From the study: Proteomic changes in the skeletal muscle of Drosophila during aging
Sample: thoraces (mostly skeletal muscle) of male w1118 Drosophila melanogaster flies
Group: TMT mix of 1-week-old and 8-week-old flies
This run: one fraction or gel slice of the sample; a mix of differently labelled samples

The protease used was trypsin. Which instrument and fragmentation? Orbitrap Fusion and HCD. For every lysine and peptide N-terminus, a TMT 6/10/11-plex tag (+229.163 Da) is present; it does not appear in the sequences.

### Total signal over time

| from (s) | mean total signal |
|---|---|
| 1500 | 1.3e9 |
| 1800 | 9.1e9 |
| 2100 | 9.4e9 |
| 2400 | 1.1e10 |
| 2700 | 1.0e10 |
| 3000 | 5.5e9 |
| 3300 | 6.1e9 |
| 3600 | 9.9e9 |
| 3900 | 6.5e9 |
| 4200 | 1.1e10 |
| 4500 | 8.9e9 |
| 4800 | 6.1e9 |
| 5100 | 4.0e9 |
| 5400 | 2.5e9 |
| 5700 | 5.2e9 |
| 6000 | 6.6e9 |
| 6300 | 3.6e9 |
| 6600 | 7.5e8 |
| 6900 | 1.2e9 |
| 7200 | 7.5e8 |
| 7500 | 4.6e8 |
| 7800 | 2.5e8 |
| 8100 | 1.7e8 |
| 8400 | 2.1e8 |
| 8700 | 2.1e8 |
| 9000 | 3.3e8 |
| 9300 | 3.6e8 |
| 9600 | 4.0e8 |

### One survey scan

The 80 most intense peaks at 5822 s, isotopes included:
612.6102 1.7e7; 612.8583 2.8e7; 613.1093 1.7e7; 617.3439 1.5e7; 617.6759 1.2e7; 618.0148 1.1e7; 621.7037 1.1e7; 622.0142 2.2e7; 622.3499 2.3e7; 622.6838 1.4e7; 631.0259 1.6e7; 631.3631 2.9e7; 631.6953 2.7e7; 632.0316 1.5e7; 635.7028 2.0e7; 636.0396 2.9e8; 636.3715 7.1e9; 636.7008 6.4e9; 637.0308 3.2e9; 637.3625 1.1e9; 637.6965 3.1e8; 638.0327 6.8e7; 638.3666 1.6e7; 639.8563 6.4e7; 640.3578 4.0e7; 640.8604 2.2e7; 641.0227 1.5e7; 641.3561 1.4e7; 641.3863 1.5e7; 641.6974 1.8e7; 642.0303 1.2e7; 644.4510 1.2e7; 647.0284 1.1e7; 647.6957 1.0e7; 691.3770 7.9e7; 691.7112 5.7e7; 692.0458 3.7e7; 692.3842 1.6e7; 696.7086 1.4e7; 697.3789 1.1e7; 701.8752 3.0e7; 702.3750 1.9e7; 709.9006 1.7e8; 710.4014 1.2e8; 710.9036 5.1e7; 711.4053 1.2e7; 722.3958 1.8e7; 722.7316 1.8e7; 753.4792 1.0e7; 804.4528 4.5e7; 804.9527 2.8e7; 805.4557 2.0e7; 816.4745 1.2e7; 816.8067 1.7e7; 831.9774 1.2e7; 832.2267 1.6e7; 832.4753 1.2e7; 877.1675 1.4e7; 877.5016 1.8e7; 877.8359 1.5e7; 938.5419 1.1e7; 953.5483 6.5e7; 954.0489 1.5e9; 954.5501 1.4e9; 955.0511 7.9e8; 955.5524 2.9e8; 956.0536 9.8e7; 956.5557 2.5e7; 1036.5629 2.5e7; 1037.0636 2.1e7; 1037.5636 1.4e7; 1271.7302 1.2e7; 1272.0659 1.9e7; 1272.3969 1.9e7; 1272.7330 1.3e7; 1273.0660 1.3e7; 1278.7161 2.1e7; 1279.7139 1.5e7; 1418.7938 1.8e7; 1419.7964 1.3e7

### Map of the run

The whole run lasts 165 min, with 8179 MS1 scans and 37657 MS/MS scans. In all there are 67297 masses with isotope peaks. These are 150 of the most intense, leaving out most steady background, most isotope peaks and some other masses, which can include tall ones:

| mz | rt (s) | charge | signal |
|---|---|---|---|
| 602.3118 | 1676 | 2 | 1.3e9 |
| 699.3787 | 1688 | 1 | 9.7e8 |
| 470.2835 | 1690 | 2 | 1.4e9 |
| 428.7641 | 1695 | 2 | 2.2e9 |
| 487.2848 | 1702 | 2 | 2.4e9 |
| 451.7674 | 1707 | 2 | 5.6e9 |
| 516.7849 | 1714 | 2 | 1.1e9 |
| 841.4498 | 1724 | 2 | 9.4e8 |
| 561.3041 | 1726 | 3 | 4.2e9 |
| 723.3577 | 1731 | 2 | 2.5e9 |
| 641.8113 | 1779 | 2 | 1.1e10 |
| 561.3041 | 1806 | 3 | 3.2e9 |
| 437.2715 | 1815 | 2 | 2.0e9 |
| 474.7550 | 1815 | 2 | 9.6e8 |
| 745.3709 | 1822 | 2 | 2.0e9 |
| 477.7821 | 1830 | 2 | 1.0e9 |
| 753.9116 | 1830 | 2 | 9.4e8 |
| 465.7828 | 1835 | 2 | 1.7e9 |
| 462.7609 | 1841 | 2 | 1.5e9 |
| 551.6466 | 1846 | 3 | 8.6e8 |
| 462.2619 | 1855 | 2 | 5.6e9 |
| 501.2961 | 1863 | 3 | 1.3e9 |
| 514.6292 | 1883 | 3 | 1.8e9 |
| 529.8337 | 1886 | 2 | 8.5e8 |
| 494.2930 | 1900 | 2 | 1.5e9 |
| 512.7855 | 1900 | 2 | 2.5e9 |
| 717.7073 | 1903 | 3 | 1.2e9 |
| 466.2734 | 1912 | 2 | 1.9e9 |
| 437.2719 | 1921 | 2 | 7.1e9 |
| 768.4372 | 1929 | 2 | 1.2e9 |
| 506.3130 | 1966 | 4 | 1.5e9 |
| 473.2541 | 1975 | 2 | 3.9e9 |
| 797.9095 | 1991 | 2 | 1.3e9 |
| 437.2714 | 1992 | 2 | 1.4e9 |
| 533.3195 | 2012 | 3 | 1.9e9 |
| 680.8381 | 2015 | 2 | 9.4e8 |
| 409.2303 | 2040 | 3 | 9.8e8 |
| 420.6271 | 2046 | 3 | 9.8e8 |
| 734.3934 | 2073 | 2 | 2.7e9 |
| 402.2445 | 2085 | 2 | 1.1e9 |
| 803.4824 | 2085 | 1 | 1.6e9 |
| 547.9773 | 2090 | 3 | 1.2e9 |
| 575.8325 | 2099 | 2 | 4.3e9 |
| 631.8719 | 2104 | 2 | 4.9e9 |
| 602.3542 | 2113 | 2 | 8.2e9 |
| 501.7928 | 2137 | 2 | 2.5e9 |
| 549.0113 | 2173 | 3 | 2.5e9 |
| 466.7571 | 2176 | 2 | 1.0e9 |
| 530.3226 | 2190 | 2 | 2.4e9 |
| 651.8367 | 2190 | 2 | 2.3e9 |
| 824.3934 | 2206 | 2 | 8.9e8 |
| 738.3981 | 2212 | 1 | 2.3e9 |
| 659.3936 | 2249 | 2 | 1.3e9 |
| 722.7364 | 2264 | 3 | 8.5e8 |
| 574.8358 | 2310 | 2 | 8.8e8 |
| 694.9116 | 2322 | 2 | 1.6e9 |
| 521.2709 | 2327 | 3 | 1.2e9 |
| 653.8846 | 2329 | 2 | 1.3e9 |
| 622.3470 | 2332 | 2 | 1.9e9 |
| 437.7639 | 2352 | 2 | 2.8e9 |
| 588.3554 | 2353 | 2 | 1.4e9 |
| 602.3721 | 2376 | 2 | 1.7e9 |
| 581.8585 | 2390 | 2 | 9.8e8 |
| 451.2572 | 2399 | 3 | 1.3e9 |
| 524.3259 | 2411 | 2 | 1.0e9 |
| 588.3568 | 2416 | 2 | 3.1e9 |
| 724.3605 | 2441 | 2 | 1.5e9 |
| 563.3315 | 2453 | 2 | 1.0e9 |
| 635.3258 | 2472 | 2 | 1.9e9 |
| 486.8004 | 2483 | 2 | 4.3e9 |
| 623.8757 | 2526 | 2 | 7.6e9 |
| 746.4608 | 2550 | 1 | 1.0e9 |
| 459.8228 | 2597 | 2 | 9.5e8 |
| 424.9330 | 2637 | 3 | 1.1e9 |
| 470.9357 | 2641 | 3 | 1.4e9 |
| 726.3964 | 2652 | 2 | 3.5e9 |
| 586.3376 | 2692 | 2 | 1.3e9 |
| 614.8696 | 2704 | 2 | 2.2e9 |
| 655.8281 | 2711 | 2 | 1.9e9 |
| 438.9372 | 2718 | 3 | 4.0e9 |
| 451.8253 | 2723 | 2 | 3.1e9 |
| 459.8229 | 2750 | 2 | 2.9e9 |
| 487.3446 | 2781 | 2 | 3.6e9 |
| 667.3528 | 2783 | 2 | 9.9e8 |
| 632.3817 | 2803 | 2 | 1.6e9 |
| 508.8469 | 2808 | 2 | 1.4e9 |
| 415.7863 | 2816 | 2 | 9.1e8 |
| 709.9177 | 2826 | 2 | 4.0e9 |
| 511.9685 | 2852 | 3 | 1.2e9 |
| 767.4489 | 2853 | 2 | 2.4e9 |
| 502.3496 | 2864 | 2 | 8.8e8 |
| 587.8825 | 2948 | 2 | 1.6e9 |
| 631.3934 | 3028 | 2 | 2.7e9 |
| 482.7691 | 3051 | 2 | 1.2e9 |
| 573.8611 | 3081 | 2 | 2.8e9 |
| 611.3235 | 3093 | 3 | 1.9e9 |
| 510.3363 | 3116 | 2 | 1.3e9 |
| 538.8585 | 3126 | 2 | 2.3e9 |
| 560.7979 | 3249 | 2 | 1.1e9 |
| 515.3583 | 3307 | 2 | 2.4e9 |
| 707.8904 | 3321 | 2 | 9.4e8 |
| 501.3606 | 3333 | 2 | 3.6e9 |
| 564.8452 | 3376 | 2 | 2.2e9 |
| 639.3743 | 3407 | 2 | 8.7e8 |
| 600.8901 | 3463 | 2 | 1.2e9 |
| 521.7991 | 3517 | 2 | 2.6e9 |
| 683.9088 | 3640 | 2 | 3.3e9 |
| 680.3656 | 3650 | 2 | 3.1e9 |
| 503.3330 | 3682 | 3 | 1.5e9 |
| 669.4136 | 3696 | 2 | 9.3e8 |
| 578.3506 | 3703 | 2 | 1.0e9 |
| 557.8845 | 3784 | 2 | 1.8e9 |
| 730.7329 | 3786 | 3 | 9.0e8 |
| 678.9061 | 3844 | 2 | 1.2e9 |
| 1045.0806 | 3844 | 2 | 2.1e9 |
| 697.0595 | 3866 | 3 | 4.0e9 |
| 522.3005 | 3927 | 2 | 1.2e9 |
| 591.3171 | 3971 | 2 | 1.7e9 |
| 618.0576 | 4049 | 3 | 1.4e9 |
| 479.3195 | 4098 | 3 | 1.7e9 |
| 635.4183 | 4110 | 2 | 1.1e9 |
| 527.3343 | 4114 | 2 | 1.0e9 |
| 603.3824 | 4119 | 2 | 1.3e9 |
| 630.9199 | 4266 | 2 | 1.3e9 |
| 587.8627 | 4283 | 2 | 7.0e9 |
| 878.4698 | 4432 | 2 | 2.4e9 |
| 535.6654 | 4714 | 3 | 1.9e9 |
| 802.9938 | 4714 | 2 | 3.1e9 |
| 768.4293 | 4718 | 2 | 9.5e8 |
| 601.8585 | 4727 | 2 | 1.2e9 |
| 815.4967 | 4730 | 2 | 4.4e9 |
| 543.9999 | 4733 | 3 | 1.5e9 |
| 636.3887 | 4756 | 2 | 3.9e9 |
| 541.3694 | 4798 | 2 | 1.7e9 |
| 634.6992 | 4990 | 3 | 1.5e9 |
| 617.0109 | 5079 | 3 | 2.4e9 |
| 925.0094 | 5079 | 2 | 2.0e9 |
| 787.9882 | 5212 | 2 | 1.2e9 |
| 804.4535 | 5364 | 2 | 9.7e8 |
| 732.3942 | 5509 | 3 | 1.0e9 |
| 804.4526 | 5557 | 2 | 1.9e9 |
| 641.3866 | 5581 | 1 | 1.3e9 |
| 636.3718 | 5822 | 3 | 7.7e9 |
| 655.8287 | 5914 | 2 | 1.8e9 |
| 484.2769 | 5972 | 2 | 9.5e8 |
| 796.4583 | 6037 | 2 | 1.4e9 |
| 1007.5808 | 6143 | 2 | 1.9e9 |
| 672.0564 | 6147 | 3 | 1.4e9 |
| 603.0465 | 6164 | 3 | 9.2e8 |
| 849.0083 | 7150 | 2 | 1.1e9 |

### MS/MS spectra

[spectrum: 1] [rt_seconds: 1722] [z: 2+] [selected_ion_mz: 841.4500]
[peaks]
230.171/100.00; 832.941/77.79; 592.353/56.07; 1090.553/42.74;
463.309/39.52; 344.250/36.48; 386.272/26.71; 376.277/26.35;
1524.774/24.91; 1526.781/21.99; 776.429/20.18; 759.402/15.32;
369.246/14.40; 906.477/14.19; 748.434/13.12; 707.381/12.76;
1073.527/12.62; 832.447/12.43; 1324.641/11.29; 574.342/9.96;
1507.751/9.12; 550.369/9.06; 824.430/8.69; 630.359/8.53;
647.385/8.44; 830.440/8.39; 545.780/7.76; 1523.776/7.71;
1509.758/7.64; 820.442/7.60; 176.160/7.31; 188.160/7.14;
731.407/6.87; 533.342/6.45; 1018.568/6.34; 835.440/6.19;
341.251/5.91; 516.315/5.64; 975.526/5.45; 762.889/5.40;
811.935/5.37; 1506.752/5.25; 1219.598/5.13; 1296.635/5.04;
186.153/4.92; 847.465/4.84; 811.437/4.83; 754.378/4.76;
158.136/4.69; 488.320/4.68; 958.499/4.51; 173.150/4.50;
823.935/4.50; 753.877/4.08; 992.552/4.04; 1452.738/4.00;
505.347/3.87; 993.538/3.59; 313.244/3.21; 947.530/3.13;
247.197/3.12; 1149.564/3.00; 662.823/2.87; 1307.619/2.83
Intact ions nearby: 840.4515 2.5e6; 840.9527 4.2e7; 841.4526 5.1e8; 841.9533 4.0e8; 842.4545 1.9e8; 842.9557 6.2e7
Possible peptides: {"RFNEAQDESK": "99%"}
Source protein: ATP synthase subunit alpha, mitochondrial (blw, P35381)
Ion assignments: y1 = 376.277, y2 = 463.309, y3 = 592.353, y4 = 707.381, y5 = 835.440, y6 = 906.477, y8 = 1149.564, y9 = 1296.635, b1 = 386.272, b2 = 533.342, b3 = 647.385, b4 = 776.429, b5 = 847.465, b6 = 975.526, b7 = 1090.553, b7++ = 545.780, b8 = 1219.598, y3-H2O = 574.342, b2-NH3 = 516.315, b3-NH3 = 630.359, b4-NH3 = 759.402, b5-NH3 = 830.440, b6-NH3 = 958.499, b7-NH3 = 1073.527, a2 = 505.347, a4 = 748.434, a6 = 947.530, precursor-H2O++ = 832.447, precursor-NH3++ = 832.941, intact tag = 230.171

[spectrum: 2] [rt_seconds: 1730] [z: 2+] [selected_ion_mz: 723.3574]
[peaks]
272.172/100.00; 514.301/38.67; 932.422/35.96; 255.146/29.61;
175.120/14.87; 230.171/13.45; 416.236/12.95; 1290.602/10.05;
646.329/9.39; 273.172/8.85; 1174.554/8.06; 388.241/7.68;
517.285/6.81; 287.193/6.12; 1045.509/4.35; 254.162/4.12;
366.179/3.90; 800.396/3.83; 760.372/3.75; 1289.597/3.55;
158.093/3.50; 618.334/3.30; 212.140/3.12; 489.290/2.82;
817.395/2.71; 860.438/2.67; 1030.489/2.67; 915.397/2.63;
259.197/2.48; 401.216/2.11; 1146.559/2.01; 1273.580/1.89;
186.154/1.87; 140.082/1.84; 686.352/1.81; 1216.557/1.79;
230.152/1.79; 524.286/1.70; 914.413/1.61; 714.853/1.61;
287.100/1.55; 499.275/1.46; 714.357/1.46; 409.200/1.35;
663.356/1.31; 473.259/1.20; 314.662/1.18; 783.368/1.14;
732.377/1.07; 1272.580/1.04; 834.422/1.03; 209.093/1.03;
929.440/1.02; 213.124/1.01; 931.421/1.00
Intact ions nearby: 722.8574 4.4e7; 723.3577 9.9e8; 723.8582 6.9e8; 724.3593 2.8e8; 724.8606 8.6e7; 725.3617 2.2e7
Possible peptides: {"GETENGDIEPR": "99%"}
Source protein: Stretchin-Mlck, isoform R (Strn-Mlck, A1ZA73)
Ion assignments: y1 = 175.120, y2 = 272.172, y3 = 401.216, y4 = 514.301, y6 = 686.352, y7 = 800.396, y8 = 929.440, y9 = 1030.489, b1 = 287.193, b2 = 416.236, b3 = 517.285, b4 = 646.329, b5 = 760.372, b6 = 817.395, b7 = 932.422, b8 = 1045.509, b9 = 1174.554, y1-NH3 = 158.093, y2-H2O = 254.162, y2-NH3 = 255.146, y7-NH3 = 783.368, b3-H2O = 499.275, b7-H2O = 914.413, b7-NH3 = 915.397, a1 = 259.197, a2 = 388.241, a3 = 489.290, a4 = 618.334, a5 = 732.377, a9 = 1146.559, precursor-H2O++ = 714.357, precursor-NH3++ = 714.853, NGD internal = 287.100, intact tag = 230.171

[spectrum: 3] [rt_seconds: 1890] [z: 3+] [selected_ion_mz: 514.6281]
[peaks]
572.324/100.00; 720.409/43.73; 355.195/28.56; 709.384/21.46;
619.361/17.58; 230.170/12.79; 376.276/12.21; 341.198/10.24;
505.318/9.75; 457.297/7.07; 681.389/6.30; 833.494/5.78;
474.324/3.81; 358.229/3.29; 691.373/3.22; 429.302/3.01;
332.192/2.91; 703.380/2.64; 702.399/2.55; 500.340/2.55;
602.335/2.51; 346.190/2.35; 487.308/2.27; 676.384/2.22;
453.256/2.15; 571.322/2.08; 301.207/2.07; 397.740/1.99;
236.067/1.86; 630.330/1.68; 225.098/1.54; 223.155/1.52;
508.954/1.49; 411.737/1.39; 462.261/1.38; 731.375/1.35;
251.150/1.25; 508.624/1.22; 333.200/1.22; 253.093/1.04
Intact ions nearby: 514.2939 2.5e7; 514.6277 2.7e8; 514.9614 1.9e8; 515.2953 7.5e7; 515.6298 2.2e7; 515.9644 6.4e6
Possible peptides: {"AGVDHITNEK": "99%"}
Source protein: a variant or close relative of Myosin heavy chain, muscle (Mhc, P05661)
Ion assignments: y1 = 376.276, y2 = 505.318, y3 = 619.361, y4 = 720.409, y5 = 833.494, b1 = 301.207, b2 = 358.229, b3 = 457.297, b4 = 572.324, b5 = 709.384, b5++ = 355.195, b6++ = 411.737, b7++ = 462.261, y2-H2O = 487.308, y3-NH3 = 602.335, y4-H2O = 702.399, y4-NH3 = 703.380, b5-H2O = 691.373, b5-H2O++ = 346.190, b7-H2O++ = 453.256, a3 = 429.302, a5 = 681.389, precursor-H2O+++ = 508.624, precursor-NH3+++ = 508.954, HI-CO internal = 223.155, DH-CO internal = 225.098, HI internal = 251.150, DH internal = 253.093, intact tag = 230.170

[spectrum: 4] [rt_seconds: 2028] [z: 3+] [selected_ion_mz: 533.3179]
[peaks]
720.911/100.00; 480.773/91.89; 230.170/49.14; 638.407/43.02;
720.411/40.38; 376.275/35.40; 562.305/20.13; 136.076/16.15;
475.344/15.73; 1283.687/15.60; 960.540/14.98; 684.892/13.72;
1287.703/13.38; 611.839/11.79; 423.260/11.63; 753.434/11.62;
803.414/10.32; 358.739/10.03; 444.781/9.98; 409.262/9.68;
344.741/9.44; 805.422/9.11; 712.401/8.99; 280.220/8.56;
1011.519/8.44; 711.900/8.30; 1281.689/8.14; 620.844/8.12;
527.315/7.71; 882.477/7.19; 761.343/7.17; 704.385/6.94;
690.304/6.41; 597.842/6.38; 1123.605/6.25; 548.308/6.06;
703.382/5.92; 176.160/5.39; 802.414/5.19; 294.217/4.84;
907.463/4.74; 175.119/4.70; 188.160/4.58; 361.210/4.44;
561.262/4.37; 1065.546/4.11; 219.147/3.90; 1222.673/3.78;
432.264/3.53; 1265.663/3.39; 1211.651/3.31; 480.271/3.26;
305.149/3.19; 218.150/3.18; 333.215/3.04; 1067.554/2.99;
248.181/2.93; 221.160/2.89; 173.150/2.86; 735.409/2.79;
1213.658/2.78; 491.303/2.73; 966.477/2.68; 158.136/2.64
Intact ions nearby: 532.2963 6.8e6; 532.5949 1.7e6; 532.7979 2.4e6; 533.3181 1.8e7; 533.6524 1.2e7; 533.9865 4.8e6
Possible peptides: {"KEEDYVK": "99%"}
Source protein: Trehalose 6-phosphate phosphatase (Tppl, Q9VM18)
Ion assignments: y1 = 376.275, y2 = 475.344, y3 = 638.407, y4 = 753.434, y5 = 882.477, y6 = 1011.519, b1++ = 294.217, b2++ = 358.739, b3++ = 423.260, b4 = 960.540, b4++ = 480.773, b5 = 1123.605, b5++ = 562.305, b6 = 1222.673, b6++ = 611.839, precursor-H2O+++ = 527.315, imm Y = 136.076, intact tag = 230.170

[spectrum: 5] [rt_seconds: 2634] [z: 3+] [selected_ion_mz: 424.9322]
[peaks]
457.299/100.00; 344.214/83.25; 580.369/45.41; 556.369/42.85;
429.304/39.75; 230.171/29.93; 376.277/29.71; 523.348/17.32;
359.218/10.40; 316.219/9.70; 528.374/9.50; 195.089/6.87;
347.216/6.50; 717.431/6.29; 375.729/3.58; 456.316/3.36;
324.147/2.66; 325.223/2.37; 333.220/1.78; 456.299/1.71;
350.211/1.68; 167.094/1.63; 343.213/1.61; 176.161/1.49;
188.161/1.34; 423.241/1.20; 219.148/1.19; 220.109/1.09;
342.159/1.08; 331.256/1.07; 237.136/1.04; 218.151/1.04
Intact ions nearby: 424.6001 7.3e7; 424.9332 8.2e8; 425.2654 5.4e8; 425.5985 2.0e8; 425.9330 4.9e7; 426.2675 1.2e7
Possible peptides: {"NLVHGFK": "99%"}
Source protein: Phosphate carrier protein, mitochondrial (Mpcp2, Q9XZE4)
Ion assignments: y1 = 376.277, y2 = 523.348, y3 = 580.369, y4 = 717.431, y4++ = 359.218, b1 = 344.214, b2 = 457.299, b3 = 556.369, b4++ = 347.216, b5++ = 375.729, a1 = 316.219, a2 = 429.304, a3 = 528.374, HG-CO internal = 167.094, HG internal = 195.089, VH internal = 237.136, HGF internal = 342.159, intact tag = 230.171

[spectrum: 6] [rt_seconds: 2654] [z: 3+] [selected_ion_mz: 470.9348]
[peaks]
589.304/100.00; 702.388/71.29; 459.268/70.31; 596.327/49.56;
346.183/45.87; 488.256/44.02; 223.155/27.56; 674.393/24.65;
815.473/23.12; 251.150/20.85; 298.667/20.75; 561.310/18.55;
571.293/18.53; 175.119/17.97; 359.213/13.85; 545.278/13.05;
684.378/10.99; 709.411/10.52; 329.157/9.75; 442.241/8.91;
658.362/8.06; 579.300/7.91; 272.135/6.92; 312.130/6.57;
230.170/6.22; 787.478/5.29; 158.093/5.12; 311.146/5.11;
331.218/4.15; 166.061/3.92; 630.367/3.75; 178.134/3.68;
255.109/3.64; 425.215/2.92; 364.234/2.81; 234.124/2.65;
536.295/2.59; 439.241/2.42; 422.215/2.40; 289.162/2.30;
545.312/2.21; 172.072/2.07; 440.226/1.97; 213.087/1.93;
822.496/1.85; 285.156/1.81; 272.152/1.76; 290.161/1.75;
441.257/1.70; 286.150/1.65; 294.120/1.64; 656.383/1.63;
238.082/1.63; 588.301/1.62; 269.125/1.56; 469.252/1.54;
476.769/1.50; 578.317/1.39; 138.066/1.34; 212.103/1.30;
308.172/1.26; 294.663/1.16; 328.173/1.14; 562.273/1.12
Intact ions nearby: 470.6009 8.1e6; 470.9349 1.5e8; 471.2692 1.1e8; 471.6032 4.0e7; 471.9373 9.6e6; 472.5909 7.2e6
Possible peptides: {"EETLIHIGNR": "99%"}
Source protein: 2-oxoglutarate dehydrogenase, mitochondrial (Ogdh1, Q8IQQ0)
Ion assignments: y1 = 175.119, y2 = 289.162, y3 = 346.183, y4 = 459.268, y5 = 596.327, y5++ = 298.667, y6 = 709.411, y7 = 822.496, b1 = 359.213, b2 = 488.256, b3 = 589.304, b4 = 702.388, b5 = 815.473, b6++ = 476.769, y1-NH3 = 158.093, y2-NH3 = 272.135, y3-H2O = 328.173, y3-NH3 = 329.157, y4-H2O = 441.257, y4-NH3 = 442.241, y5-NH3 = 579.300, b3-H2O = 571.293, b4-H2O = 684.378, a1 = 331.218, a3 = 561.310, a4 = 674.393, a5 = 787.478, GN internal = 172.072, IH-CO internal = 223.155, IH internal = 251.150, IGN internal = 285.156, HIG internal = 308.172, LIH internal = 364.234, HIGN internal = 422.215, intact tag = 230.170

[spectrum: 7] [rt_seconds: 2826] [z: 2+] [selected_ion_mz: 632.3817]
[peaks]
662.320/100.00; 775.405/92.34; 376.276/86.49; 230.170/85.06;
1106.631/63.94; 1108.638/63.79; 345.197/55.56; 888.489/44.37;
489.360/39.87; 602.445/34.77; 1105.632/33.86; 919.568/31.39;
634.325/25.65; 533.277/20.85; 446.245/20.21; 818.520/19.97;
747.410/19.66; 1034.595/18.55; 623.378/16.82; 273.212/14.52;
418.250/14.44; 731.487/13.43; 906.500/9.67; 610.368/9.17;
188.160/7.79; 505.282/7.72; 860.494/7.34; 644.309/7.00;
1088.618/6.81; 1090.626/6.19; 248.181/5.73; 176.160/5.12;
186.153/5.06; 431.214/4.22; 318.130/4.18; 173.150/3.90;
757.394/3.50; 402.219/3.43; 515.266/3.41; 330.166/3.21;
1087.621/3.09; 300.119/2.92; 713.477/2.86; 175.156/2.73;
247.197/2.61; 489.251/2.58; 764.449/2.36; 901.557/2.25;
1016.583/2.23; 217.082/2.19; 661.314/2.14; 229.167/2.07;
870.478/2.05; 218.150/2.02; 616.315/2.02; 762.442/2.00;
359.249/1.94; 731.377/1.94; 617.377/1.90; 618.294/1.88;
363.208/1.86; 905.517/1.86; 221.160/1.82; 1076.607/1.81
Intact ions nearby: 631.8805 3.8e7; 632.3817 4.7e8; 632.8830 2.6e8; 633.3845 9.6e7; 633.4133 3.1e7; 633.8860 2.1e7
Possible peptides: {"DTSELIK": "99%"}
Source protein: Apolipophorins (apolpp, Q9V496)
Ion assignments: y1 = 376.276, y2 = 489.360, y3 = 602.445, y4 = 731.487, y5 = 818.520, y6 = 919.568, b1 = 345.197, b2 = 446.245, b3 = 533.277, b4 = 662.320, b5 = 775.405, b6 = 888.489, y1-NH3 = 359.249, y4-H2O = 713.477, y6-H2O = 901.557, b3-H2O = 515.266, b4-H2O = 644.309, b5-H2O = 757.394, b6-H2O = 870.478, a2 = 418.250, a3 = 505.282, a4 = 634.325, a5 = 747.410, a6 = 860.494, precursor-H2O++ = 623.378, SE internal = 217.082, TSE-H2O internal = 300.119, TSE internal = 318.130, SEL internal = 330.166, TSEL internal = 431.214, intact tag = 230.170

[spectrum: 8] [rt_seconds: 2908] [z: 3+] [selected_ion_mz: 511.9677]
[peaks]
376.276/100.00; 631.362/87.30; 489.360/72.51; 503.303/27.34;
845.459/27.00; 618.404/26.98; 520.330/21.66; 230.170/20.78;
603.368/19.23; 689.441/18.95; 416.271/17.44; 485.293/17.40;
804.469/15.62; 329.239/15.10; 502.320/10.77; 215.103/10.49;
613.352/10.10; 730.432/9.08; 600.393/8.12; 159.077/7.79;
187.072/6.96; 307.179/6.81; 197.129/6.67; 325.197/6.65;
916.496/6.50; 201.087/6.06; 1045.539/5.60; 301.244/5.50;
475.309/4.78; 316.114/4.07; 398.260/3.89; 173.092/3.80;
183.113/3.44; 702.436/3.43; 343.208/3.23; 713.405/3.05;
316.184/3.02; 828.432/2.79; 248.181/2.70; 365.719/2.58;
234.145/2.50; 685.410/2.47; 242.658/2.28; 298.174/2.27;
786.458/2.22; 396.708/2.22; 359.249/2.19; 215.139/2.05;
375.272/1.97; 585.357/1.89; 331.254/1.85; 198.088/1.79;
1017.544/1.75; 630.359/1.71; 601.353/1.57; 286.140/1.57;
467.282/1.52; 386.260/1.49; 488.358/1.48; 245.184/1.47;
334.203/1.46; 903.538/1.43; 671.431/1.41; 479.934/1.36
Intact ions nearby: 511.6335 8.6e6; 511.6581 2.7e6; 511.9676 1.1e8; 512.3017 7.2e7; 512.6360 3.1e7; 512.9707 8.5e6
Possible peptides: {"VSSQVDAEIK": "99%"}
Source protein: ATP synthase subunit d, mitochondrial (ATPsynD, Q24251)
Ion assignments: y1 = 376.276, y2 = 489.360, y2++ = 245.184, y3 = 618.404, y4 = 689.441, y5 = 804.469, y6 = 903.538, b1 = 329.239, b2 = 416.271, b3 = 503.303, b4 = 631.362, b5 = 730.432, b6 = 845.459, b7 = 916.496, b8 = 1045.539, y1-NH3 = 359.249, y3-H2O = 600.393, y4-H2O = 671.431, y5-H2O = 786.458, b2-H2O = 398.260, b3-H2O = 485.293, b4-H2O = 613.352, b5-NH3 = 713.405, b6-NH3 = 828.432, a1 = 301.244, a3 = 475.309, a4 = 603.368, a5 = 702.436, a8 = 1017.544, DA-CO internal = 159.077, AE-CO internal = 173.092, DA internal = 187.072, AE internal = 201.087, VD internal = 215.103, VDA internal = 286.140, DAE internal = 316.114, intact tag = 230.170

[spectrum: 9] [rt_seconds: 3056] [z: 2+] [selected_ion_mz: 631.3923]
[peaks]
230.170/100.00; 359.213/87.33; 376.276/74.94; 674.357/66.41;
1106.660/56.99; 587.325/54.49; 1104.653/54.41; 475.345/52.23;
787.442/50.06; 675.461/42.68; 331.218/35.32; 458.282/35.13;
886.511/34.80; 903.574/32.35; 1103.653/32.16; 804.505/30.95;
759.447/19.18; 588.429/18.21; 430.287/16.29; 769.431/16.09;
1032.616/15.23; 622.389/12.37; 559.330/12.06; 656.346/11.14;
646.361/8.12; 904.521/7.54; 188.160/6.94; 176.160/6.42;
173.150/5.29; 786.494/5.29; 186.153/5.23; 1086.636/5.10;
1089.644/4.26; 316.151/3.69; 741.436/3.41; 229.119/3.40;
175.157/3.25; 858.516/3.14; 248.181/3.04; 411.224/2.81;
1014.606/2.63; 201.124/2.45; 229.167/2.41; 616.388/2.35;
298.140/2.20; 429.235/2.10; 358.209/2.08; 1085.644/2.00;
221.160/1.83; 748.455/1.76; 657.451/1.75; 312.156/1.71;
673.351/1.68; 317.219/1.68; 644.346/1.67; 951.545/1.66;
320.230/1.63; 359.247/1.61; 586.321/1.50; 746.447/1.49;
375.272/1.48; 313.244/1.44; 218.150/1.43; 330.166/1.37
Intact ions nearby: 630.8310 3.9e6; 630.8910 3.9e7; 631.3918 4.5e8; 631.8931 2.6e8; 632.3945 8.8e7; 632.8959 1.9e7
Possible peptides: {"EVESIVK": "99%"}
Source protein: Alpha-actinin, sarcomeric (Actn, P18091)
Ion assignments: y1 = 376.276, y2 = 475.345, y3 = 588.429, y4 = 675.461, y5 = 804.505, y6 = 903.574, b1 = 359.213, b2 = 458.282, b3 = 587.325, b4 = 674.357, b5 = 787.442, b6 = 886.511, y1-NH3 = 359.247, y4-H2O = 657.451, y5-H2O = 786.494, b4-H2O = 656.346, b5-H2O = 769.431, a1 = 331.218, a2 = 430.287, a3 = 559.330, a4 = 646.361, a5 = 759.447, a6 = 858.516, precursor-H2O++ = 622.389, SI internal = 201.124, VE internal = 229.119, VES-H2O internal = 298.140, ESI-H2O internal = 312.156, VES internal = 316.151, ESI internal = 330.166, VESI internal = 429.235, intact tag = 230.170

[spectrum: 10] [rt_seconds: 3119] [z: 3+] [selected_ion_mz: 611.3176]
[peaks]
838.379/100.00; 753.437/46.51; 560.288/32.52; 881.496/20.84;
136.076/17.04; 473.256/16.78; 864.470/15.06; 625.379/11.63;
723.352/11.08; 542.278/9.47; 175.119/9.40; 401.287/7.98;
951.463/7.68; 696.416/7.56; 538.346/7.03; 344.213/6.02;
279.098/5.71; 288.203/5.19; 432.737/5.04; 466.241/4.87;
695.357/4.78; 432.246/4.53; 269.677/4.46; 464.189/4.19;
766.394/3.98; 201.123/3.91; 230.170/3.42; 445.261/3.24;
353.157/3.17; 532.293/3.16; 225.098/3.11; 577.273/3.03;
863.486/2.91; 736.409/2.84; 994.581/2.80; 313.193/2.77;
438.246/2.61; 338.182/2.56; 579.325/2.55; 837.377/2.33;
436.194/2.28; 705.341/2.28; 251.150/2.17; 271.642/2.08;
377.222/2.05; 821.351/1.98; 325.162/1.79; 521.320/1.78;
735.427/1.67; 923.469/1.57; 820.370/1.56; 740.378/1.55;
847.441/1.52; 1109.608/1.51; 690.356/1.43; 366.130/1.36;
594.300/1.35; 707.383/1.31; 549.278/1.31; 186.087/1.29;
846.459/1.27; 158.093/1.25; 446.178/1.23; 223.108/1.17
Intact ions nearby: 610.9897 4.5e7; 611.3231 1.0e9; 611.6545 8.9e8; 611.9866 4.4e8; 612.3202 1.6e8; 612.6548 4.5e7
Possible peptides: {"NESYDIQGASHLLR": "90%"}
Source protein: AT02348p (UQCR-C2, Q9VV75)
Ion assignments: y1 = 175.119, y2 = 288.203, y3 = 401.287, y4 = 538.346, y4++ = 269.677, y5 = 625.379, y5++ = 313.193, y6 = 696.416, y7 = 753.437, y7++ = 377.222, y8 = 881.496, y9 = 994.581, y10 = 1109.608, b1 = 344.213, b2 = 473.256, b3 = 560.288, b4 = 723.352, b5 = 838.379, b6 = 951.463, y1-NH3 = 158.093, y4-NH3 = 521.320, y7-H2O = 735.427, y7-NH3 = 736.409, y8-H2O = 863.486, y8-NH3 = 864.470, y8-H2O++ = 432.246, y8-NH3++ = 432.737, b3-H2O = 542.278, b4-H2O = 705.341, b5-H2O = 820.370, b5-NH3 = 821.351, a2 = 445.261, a3 = 532.293, a4 = 695.357, a6 = 923.469, QG internal = 186.087, SH internal = 225.098, HL internal = 251.150, YD internal = 279.098, SHL internal = 338.182, GASH internal = 353.157, SYD internal = 366.130, imm Y = 136.076, intact tag = 230.170

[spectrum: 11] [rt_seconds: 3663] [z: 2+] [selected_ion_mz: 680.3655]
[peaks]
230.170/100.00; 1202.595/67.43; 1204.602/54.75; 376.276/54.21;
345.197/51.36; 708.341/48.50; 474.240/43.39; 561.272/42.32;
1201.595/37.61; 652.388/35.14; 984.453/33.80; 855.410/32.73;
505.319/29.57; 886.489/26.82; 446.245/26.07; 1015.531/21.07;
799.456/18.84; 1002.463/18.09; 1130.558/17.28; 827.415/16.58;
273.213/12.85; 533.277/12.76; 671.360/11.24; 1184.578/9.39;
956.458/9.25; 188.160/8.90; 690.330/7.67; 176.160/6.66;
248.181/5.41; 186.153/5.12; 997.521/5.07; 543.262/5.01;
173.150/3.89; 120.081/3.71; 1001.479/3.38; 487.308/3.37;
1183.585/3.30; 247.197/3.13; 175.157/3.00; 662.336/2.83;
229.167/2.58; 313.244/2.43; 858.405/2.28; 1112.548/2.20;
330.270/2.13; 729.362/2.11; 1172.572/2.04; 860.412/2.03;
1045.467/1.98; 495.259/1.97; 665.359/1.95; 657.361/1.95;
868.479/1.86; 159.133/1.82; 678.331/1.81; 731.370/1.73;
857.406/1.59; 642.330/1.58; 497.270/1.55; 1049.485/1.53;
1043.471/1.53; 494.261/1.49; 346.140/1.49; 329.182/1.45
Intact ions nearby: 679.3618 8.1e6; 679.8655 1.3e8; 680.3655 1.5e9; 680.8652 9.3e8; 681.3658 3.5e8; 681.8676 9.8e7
Possible peptides: {"DESFFEK": "99%"}
Source protein: RH04289p (SdhC, Q8MYW1)
Ion assignments: y1 = 376.276, y2 = 505.319, y3 = 652.388, y4 = 799.456, y5 = 886.489, y6 = 1015.531, b1 = 345.197, b2 = 474.240, b3 = 561.272, b4 = 708.341, b5 = 855.410, b6 = 984.453, y2-H2O = 487.308, y5-H2O = 868.479, y6-H2O = 997.521, b3-H2O = 543.262, b4-H2O = 690.330, a2 = 446.245, a3 = 533.277, a5 = 827.415, a6 = 956.458, precursor-H2O++ = 671.360, imm F = 120.081, intact tag = 230.170

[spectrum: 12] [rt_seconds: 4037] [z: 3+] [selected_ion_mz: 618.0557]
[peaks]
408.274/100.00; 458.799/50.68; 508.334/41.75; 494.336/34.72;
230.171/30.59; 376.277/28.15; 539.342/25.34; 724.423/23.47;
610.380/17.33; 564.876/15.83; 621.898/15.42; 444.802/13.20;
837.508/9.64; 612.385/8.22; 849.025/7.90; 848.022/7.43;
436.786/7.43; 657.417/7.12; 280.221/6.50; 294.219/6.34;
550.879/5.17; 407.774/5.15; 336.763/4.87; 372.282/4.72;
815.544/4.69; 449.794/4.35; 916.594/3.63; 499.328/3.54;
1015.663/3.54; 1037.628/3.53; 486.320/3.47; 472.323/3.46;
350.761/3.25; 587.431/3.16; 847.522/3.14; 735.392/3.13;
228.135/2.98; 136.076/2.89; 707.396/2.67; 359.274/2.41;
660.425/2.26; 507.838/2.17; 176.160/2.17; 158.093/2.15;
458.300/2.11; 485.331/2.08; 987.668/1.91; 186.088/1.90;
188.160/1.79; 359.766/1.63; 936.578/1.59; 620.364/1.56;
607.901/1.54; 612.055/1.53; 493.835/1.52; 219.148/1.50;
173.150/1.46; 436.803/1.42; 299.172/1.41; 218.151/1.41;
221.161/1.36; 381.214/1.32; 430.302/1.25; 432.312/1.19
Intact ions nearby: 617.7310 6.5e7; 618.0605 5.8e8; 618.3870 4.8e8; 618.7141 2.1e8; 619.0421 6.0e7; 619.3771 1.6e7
Possible peptides: {"KLDTVINAYK": "99%"}
Source protein: ATP synthase subunit O, mitochondrial (ATPsynO, Q24439)
Ion assignments: y1 = 376.277, y2 = 539.342, y3 = 610.380, y4 = 724.423, y5 = 837.508, y6 = 936.578, y7 = 1037.628, b1 = 587.431, b1++ = 294.219, b2++ = 350.761, b3 = 815.544, b3++ = 408.274, b4 = 916.594, b4++ = 458.799, b5 = 1015.663, b5++ = 508.334, b6++ = 564.876, b7++ = 621.898, b8++ = 657.417, y4-NH3 = 707.396, b4-H2O++ = 449.794, b5-H2O++ = 499.328, a5 = 987.668, precursor-H2O+++ = 612.055, precursor-NH3+++ = 612.385, NA-CO internal = 158.093, NA internal = 186.088, IN internal = 228.135, INA internal = 299.172, imm Y = 136.076, intact tag = 230.171

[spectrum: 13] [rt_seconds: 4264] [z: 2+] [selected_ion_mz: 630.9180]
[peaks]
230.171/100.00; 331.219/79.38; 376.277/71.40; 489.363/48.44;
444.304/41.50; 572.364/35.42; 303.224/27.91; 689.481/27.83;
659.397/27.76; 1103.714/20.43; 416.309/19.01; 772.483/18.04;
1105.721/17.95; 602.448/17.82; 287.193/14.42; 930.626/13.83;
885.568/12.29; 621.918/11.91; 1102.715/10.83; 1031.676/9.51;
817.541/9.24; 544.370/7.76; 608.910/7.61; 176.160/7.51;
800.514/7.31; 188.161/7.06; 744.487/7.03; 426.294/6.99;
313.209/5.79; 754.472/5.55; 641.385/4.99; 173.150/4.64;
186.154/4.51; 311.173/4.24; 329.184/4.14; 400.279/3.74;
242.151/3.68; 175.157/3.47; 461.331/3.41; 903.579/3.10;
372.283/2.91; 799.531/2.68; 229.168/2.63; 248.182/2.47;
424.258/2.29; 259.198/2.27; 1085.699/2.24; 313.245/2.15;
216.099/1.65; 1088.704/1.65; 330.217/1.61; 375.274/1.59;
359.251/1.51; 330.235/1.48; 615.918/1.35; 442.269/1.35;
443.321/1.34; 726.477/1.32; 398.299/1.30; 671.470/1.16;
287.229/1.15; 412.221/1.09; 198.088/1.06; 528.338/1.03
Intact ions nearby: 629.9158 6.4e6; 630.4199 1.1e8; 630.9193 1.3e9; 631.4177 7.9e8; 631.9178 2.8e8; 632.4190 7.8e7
Possible peptides: {"TIQSILK": "90%", "TLQSLIK": "10%"}
Source protein: Fatty acid synthase (FASN1, B7Z001)
Ion assignments (best match): y1 = 376.277, y2 = 489.363, y3 = 602.448, y4 = 689.481, y5 = 817.541, y6 = 930.626, b1 = 331.219, b2 = 444.304, b3 = 572.364, b4 = 659.397, b5 = 772.483, b6 = 885.568, y1-NH3 = 359.251, y4-H2O = 671.470, y5-H2O = 799.531, y5-NH3 = 800.514, b2-H2O = 426.294, b4-H2O = 641.385, b5-H2O = 754.472, a1 = 303.224, a2 = 416.309, a3 = 544.370, a5 = 744.487, precursor-H2O++ = 621.918, QS-H2O internal = 198.088, QS internal = 216.099, IQ internal = 242.151, IQS-H2O internal = 311.173, IQS internal = 329.184, IQSI internal = 442.269, intact tag = 230.171

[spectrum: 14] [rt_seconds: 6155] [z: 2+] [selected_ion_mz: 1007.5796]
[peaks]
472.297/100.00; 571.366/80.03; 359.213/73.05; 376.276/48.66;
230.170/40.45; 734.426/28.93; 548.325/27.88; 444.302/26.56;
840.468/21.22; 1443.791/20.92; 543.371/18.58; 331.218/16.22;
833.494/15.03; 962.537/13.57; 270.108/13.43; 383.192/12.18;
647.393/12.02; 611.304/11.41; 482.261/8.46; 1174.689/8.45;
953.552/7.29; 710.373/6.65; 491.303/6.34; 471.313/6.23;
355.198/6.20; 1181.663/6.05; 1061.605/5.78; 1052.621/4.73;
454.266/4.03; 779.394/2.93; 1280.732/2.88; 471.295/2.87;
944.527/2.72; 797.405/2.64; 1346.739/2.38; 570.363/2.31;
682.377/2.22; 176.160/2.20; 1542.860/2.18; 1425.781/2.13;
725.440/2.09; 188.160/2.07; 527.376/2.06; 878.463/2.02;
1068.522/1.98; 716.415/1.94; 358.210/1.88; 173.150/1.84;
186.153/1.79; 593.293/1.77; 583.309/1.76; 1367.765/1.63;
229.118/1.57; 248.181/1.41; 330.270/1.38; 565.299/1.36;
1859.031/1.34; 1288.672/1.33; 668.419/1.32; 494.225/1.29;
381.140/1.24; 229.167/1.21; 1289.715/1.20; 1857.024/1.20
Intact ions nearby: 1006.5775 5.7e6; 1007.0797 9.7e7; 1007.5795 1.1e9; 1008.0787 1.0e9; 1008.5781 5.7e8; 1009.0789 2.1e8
Possible peptides: {"EIVPGDLVEVSVGDK": "99%"}
Source protein: Calcium-transporting ATPase sarcoplasmic/endoplasmic reticulum type (SERCA, P22700)
Ion assignments: y1 = 376.276, y2 = 491.303, y3 = 548.325, y4 = 647.393, y5 = 734.426, y6 = 833.494, y7 = 962.537, y8 = 1061.605, y9 = 1174.689, y10 = 1289.715, y11 = 1346.739, y12 = 1443.791, y13 = 1542.860, b1 = 359.213, b2 = 472.297, b3 = 571.366, b4 = 668.419, b5 = 725.440, b6 = 840.468, b7 = 953.552, b8 = 1052.621, b9 = 1181.663, b10 = 1280.732, b11 = 1367.765, y5-H2O = 716.415, y7-H2O = 944.527, y12-H2O = 1425.781, a1 = 331.218, a2 = 444.302, a3 = 543.371, DL internal = 229.118, PGD internal = 270.108, PGDL internal = 383.192, PGDLV internal = 482.261, PGDLVE internal = 611.304, intact tag = 230.170

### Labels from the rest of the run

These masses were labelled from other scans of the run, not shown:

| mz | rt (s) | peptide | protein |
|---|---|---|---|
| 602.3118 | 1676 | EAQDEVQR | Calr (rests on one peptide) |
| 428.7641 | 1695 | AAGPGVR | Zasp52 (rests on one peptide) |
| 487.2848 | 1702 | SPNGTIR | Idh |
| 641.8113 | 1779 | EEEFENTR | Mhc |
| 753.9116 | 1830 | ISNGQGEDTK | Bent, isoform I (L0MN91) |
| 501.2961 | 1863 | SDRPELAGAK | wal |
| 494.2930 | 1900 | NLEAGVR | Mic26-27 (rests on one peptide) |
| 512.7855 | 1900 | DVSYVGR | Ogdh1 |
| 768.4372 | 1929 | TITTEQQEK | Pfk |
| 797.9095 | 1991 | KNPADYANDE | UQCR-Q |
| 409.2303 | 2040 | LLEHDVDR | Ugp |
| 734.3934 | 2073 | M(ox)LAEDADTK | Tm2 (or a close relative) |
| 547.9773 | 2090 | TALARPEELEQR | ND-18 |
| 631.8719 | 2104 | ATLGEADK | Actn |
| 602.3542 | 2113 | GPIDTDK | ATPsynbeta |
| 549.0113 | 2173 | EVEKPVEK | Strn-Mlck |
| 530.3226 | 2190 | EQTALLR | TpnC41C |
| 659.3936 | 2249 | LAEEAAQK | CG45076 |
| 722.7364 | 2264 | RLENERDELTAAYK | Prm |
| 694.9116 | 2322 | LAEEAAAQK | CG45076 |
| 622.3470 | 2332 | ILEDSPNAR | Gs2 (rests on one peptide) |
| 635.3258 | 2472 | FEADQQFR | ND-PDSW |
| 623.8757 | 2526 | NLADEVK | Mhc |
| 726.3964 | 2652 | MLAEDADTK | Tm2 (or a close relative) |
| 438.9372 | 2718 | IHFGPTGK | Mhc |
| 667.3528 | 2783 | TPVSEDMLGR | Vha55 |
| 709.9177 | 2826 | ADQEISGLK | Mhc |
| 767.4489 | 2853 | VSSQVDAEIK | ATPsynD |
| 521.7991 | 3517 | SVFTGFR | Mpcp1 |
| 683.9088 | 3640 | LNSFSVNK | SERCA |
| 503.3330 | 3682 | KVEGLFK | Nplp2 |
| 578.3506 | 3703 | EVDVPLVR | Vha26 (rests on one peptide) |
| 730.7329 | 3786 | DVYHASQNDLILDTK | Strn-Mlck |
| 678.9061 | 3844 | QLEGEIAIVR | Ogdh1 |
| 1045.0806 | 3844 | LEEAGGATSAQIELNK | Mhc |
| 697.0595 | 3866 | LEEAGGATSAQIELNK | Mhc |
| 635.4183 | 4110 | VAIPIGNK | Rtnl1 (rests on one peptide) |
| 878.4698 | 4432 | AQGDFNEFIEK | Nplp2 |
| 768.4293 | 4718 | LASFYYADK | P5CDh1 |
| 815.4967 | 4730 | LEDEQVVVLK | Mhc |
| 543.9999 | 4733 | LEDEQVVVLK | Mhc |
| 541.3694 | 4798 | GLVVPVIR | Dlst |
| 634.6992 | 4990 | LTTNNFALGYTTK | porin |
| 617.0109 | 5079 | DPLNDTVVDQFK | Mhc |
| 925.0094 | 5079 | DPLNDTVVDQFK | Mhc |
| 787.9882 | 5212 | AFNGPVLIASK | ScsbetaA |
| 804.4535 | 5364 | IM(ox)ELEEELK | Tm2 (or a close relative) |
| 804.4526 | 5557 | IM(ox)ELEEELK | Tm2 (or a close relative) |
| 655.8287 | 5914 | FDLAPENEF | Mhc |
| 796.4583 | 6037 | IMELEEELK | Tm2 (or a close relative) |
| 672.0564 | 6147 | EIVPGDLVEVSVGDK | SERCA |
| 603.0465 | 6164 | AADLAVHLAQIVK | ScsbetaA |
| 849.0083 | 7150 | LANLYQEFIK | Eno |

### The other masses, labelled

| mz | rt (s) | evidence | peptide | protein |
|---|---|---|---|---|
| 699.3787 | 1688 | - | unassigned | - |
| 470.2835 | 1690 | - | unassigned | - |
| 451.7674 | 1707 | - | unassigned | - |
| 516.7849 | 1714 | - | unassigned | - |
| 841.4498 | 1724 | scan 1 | RFNEAQDESK | blw |
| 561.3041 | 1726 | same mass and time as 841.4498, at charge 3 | RFNEAQDESK | blw |
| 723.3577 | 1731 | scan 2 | GETENGDIEPR | Strn-Mlck |
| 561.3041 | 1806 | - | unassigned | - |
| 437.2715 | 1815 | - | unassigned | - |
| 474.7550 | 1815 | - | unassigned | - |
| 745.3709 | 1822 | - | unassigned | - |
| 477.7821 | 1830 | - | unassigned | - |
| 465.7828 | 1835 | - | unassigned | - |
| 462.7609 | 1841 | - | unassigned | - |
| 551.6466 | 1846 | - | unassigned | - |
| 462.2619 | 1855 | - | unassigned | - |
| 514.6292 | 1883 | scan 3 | AGVDHITNEK | a variant or close relative of Mhc |
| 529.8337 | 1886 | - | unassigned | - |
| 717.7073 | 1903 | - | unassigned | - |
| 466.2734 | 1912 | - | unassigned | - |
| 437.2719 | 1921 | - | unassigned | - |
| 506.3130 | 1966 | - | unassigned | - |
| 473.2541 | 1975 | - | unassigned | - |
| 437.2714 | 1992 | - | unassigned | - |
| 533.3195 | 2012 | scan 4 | KEEDYVK | Tppl |
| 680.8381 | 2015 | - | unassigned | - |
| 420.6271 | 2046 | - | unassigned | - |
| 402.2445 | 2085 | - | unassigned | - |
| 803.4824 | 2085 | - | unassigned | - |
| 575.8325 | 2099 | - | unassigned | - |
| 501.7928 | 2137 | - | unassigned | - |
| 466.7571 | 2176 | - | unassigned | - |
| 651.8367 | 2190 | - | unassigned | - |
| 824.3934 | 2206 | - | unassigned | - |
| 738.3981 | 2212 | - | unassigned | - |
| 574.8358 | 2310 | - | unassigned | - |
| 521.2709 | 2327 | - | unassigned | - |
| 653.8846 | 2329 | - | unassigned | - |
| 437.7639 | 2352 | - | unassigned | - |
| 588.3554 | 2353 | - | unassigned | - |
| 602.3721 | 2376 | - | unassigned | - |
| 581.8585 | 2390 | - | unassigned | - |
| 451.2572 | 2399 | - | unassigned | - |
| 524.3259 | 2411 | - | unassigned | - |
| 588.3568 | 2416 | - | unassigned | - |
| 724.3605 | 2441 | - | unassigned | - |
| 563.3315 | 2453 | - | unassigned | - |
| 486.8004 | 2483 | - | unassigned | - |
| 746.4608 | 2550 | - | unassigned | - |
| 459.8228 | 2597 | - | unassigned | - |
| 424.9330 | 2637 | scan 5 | NLVHGFK | Mpcp2 |
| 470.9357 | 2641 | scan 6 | EETLIHIGNR | Ogdh1 |
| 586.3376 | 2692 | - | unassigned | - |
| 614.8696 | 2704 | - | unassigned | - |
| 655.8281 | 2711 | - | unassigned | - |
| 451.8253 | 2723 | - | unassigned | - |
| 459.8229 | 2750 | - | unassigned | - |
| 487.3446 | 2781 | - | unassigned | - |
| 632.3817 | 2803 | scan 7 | DTSELIK | apolpp |
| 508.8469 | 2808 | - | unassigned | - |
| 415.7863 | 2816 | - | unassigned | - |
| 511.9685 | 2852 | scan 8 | VSSQVDAEIK | ATPsynD |
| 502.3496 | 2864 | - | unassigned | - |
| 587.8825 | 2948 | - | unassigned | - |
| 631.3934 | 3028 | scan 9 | EVESIVK | Actn |
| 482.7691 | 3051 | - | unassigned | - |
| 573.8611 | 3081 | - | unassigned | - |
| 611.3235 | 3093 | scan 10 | NESYDIQGASHLLR | UQCR-C2 |
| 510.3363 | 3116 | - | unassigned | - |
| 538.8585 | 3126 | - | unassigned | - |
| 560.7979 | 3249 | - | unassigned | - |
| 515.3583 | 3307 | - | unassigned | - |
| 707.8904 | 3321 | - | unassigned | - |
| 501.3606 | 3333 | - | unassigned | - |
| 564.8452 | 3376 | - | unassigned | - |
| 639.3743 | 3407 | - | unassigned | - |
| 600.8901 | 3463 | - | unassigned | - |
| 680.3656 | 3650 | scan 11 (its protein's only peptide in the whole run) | DESFFEK | SdhC (rests on one peptide) |
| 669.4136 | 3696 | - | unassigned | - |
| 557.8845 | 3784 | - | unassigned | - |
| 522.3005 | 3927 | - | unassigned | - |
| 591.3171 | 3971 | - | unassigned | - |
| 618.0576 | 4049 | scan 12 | KLDTVINAYK | ATPsynO |
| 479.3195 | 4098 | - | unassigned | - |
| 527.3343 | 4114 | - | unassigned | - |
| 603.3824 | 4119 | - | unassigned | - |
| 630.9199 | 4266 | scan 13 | TIQSILK | FASN1 |
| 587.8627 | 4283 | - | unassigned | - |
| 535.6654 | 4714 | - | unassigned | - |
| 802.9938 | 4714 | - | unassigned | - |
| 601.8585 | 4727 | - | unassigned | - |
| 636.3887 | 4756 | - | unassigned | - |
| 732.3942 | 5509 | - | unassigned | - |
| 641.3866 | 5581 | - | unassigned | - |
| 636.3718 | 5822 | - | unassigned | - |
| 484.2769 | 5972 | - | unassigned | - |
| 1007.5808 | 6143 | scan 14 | EIVPGDLVEVSVGDK | SERCA |

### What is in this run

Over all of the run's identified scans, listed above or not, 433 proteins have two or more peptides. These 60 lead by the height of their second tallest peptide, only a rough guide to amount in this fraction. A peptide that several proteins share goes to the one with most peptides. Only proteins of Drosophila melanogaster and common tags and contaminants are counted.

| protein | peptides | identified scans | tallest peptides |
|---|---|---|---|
| Myosin heavy chain, muscle (Mhc, P05661) | 41 | 415 | 1.1e10 7.6e9 4.4e9 |
| Alpha-actinin, sarcomeric (Actn, P18091) | 4 | 17 | 4.9e9 2.7e9 5.2e7 |
| Stretchin-Mlck, isoform R (Strn-Mlck, A1ZA73) | 15 | 70 | 2.5e9 2.5e9 9.0e8 |
| Isoform Embryonic of Tropomyosin-2 (Tm2, P09491-2) | 9 | 315 | 3.5e9 1.9e9 1.5e8 |
| Calcium-transporting ATPase sarcoplasmic/endoplasmic reticulum type (SERCA, P22700) | 8 | 56 | 3.3e9 1.9e9 1.6e7 |
| ATP synthase subunit beta, mitochondrial (ATPsynbeta, Q05825) | 4 | 91 | 8.2e9 1.5e9 4.7e6 |
| Neuropeptide-like 2 (Nplp2, Q9VU58) | 4 | 44 | 2.4e9 1.5e9 3.7e7 |
| 2-oxoglutarate dehydrogenase, mitochondrial (Ogdh1, Q8IQQ0) | 4 | 19 | 2.5e9 1.4e9 1.2e9 |
| Uncharacterized protein CG45076 (CG45076, C0HK92) | 2 | 9 | 1.6e9 1.3e9 |
| Succinate--CoA ligase [ADP-forming] subunit beta, mitochondrial (ScsbetaA, Q95U38) | 4 | 27 | 1.2e9 9.2e8 8.7e7 |
| Bent, isoform I (bt, L0MN91) | 24 | 74 | 9.4e8 8.3e8 7.5e8 |
| Fatty acid synthase (FASN1, B7Z001) | 13 | 26 | 1.3e9 7.0e8 4.1e8 |
| UTP--glucose-1-phosphate uridylyltransferase (Ugp, Q9VSW2) | 3 | 14 | 9.8e8 6.2e8 2.4e6 |
| AT02348p (UQCR-C2, Q9VV75) | 6 | 37 | 1.9e9 6.0e8 4.4e7 |
| Apolipophorins (apolpp, Q9V496) | 14 | 33 | 1.6e9 5.6e8 5.4e8 |
| Enolase (Eno, P15007) | 5 | 98 | 1.1e9 5.3e8 1.3e7 |
| Actin-87E (Act87E, P10981) (or a close relative) | 7 | 25 | 1.0e9 5.3e8 2.0e8 |
| Paramyosin, long form (Prm, P35415) | 10 | 24 | 8.5e8 4.5e8 9.2e6 |
| Protein Obscurin (Obsc, A8DYP0) | 11 | 48 | 4.8e8 3.7e8 1.2e8 |
| Titin (sls, Q9I7U4) | 34 | 76 | 6.6e8 3.5e8 3.0e8 |
| Troponin T, skeletal muscle (up, P19351) | 7 | 36 | 6.1e8 3.5e8 1.6e8 |
| ATP-dependent 6-phosphofructokinase (Pfk, P52034) | 5 | 26 | 1.2e9 3.1e8 1.2e8 |
| Very long-chain specific acyl-CoA dehydrogenase, mitochondrial (CG7461-RB, C9QPI7) | 2 | 41 | 3.3e8 2.8e8 |
| ATP synthase subunit alpha, mitochondrial (blw, P35381) | 6 | 16 | 9.4e8 2.5e8 6.0e7 |
| acetyl-CoA C-acyltransferase (Mtpbeta, O77466) | 4 | 15 | 3.4e8 2.5e8 1.8e8 |
| MICOS complex subunit Mic60 (Mitofilin, P91928) | 3 | 25 | 3.4e8 2.4e8 3.3e7 |
| IP16008p (CG4898-RF, Q058U3) | 3 | 11 | 4.8e8 2.4e8 2.7e6 |
| Spectrin alpha chain (alpha-Spec, P13395) | 8 | 56 | 2.2e8 2.2e8 1.9e7 |
| Succinate dehydrogenase [ubiquinone] flavoprotein subunit, mitochondrial (SdhA, Q94523) | 3 | 20 | 7.7e8 2.2e8 6.4e6 |
| Uncharacterized protein, isoform G (CG6239, M9NE59) | 4 | 7 | 3.3e8 2.2e8 3.0e7 |
| Short stop, isoform H (shot, A1Z9J3) | 18 | 30 | 3.9e8 2.1e8 1.7e8 |
| Endoplasmic reticulum chaperone BiP (Hsc70-3, P29844) | 4 | 12 | 3.2e8 2.1e8 4.6e7 |
| Muscle-specific protein 300 kDa (Msp300, M9MRD1) | 18 | 40 | 2.2e8 2.0e8 5.1e7 |
| Probable isocitrate dehydrogenase [NAD] subunit alpha, mitochondrial (Idh3a, Q9VWH4) | 4 | 51 | 4.5e8 1.9e8 1.4e7 |
| V-type proton ATPase catalytic subunit A isoform 2 (Vha68-2, Q27331) | 3 | 11 | 2.3e8 1.8e8 1.4e7 |
| Glutamate dehydrogenase, mitochondrial (Gdh, P54385) | 4 | 56 | 3.0e8 1.7e8 2.2e6 |
| Heat shock protein 60A (Hsp60A, O02649) | 4 | 16 | 3.0e8 1.6e8 1.4e8 |
| Cytochrome b-c1 complex subunit 8 (UQCR-Q, Q9VVH5) | 4 | 8 | 1.3e9 1.6e8 5.0e7 |
| NADH dehydrogenase [ubiquinone] 1 alpha subcomplex subunit 7 (ND-B14.5A, Q8SYB3) | 2 | 3 | 6.1e8 1.6e8 |
| Microtubule-associated protein futsch (futsch, Q9W596) | 15 | 32 | 2.5e8 1.4e8 9.9e7 |
| Glycerol-3-phosphate dehydrogenase (Gpo1, Q7K569) | 5 | 13 | 2.5e8 1.4e8 4.2e7 |
| Z band alternatively spliced PDZ-motif protein 66, isoform E (Zasp66, Q8IQB4) | 2 | 4 | 5.3e8 1.4e8 |
| Protein 4.1 homolog (cora, Q9V8R9) | 2 | 4 | 2.5e8 1.3e8 |
| Translationally-controlled tumor protein homolog (Tctp, Q9VGS2) | 2 | 62 | 1.4e8 1.2e8 |
| RE28319p (FipoQ, Q8IGU5) | 2 | 21 | 1.9e8 1.2e8 |
| AT21416p (Past1, Q8T8W3) | 5 | 7 | 4.5e8 1.1e8 2.4e7 |
| NADH-ubiquinone oxidoreductase 75 kDa subunit, mitochondrial (ND-75, Q94511) | 2 | 17 | 4.3e8 9.8e7 |
| C-1-tetrahydrofolate synthase, cytoplasmic (pug, O96553) | 3 | 4 | 3.7e8 9.7e7 1.6e7 |
| Laminin subunit alpha (LanA, Q00174) | 4 | 16 | 2.0e8 9.0e7 8.4e7 |
| alpha-glucosidase (Mal-A6, A1Z7F1) | 5 | 9 | 9.8e7 8.9e7 2.7e7 |
| Trehalose 6-phosphate phosphatase (Tppl, Q9VM18) | 4 | 10 | 1.9e9 8.5e7 4.8e6 |
| GH20802p (Dmel\CG2233, Q9W3L4) | 2 | 6 | 5.9e8 8.3e7 |
| Limpet, isoform K (Lmpt, Q7KUQ6) | 4 | 4 | 1.1e8 7.8e7 3.6e7 |
| Glycogen phosphorylase (Glyp, Q9XTL9) | 5 | 10 | 1.8e8 7.5e7 6.1e6 |
| Malic enzyme (Men, Q9NIW2) | 2 | 20 | 4.4e8 7.2e7 |
| Uncharacterized protein, isoform C (Dmel\CG8547, Q0E980) | 5 | 8 | 6.1e8 7.2e7 1.4e7 |
| SAXO downstream of blistered (Sdb, A1Z9M5) | 4 | 4 | 1.1e8 7.0e7 5.7e7 |
| AMP deaminase (AMPdeam, M9MS55) | 3 | 3 | 9.2e7 7.0e7 6.5e7 |
| E1 ubiquitin-activating enzyme (Uba1, Q8T0L3) | 4 | 7 | 7.4e7 6.9e7 3.8e6 |
| 26S proteasome non-ATPase regulatory subunit 2 (Rpn1, Q9VW54) | 5 | 7 | 9.3e7 6.4e7 3.2e7 |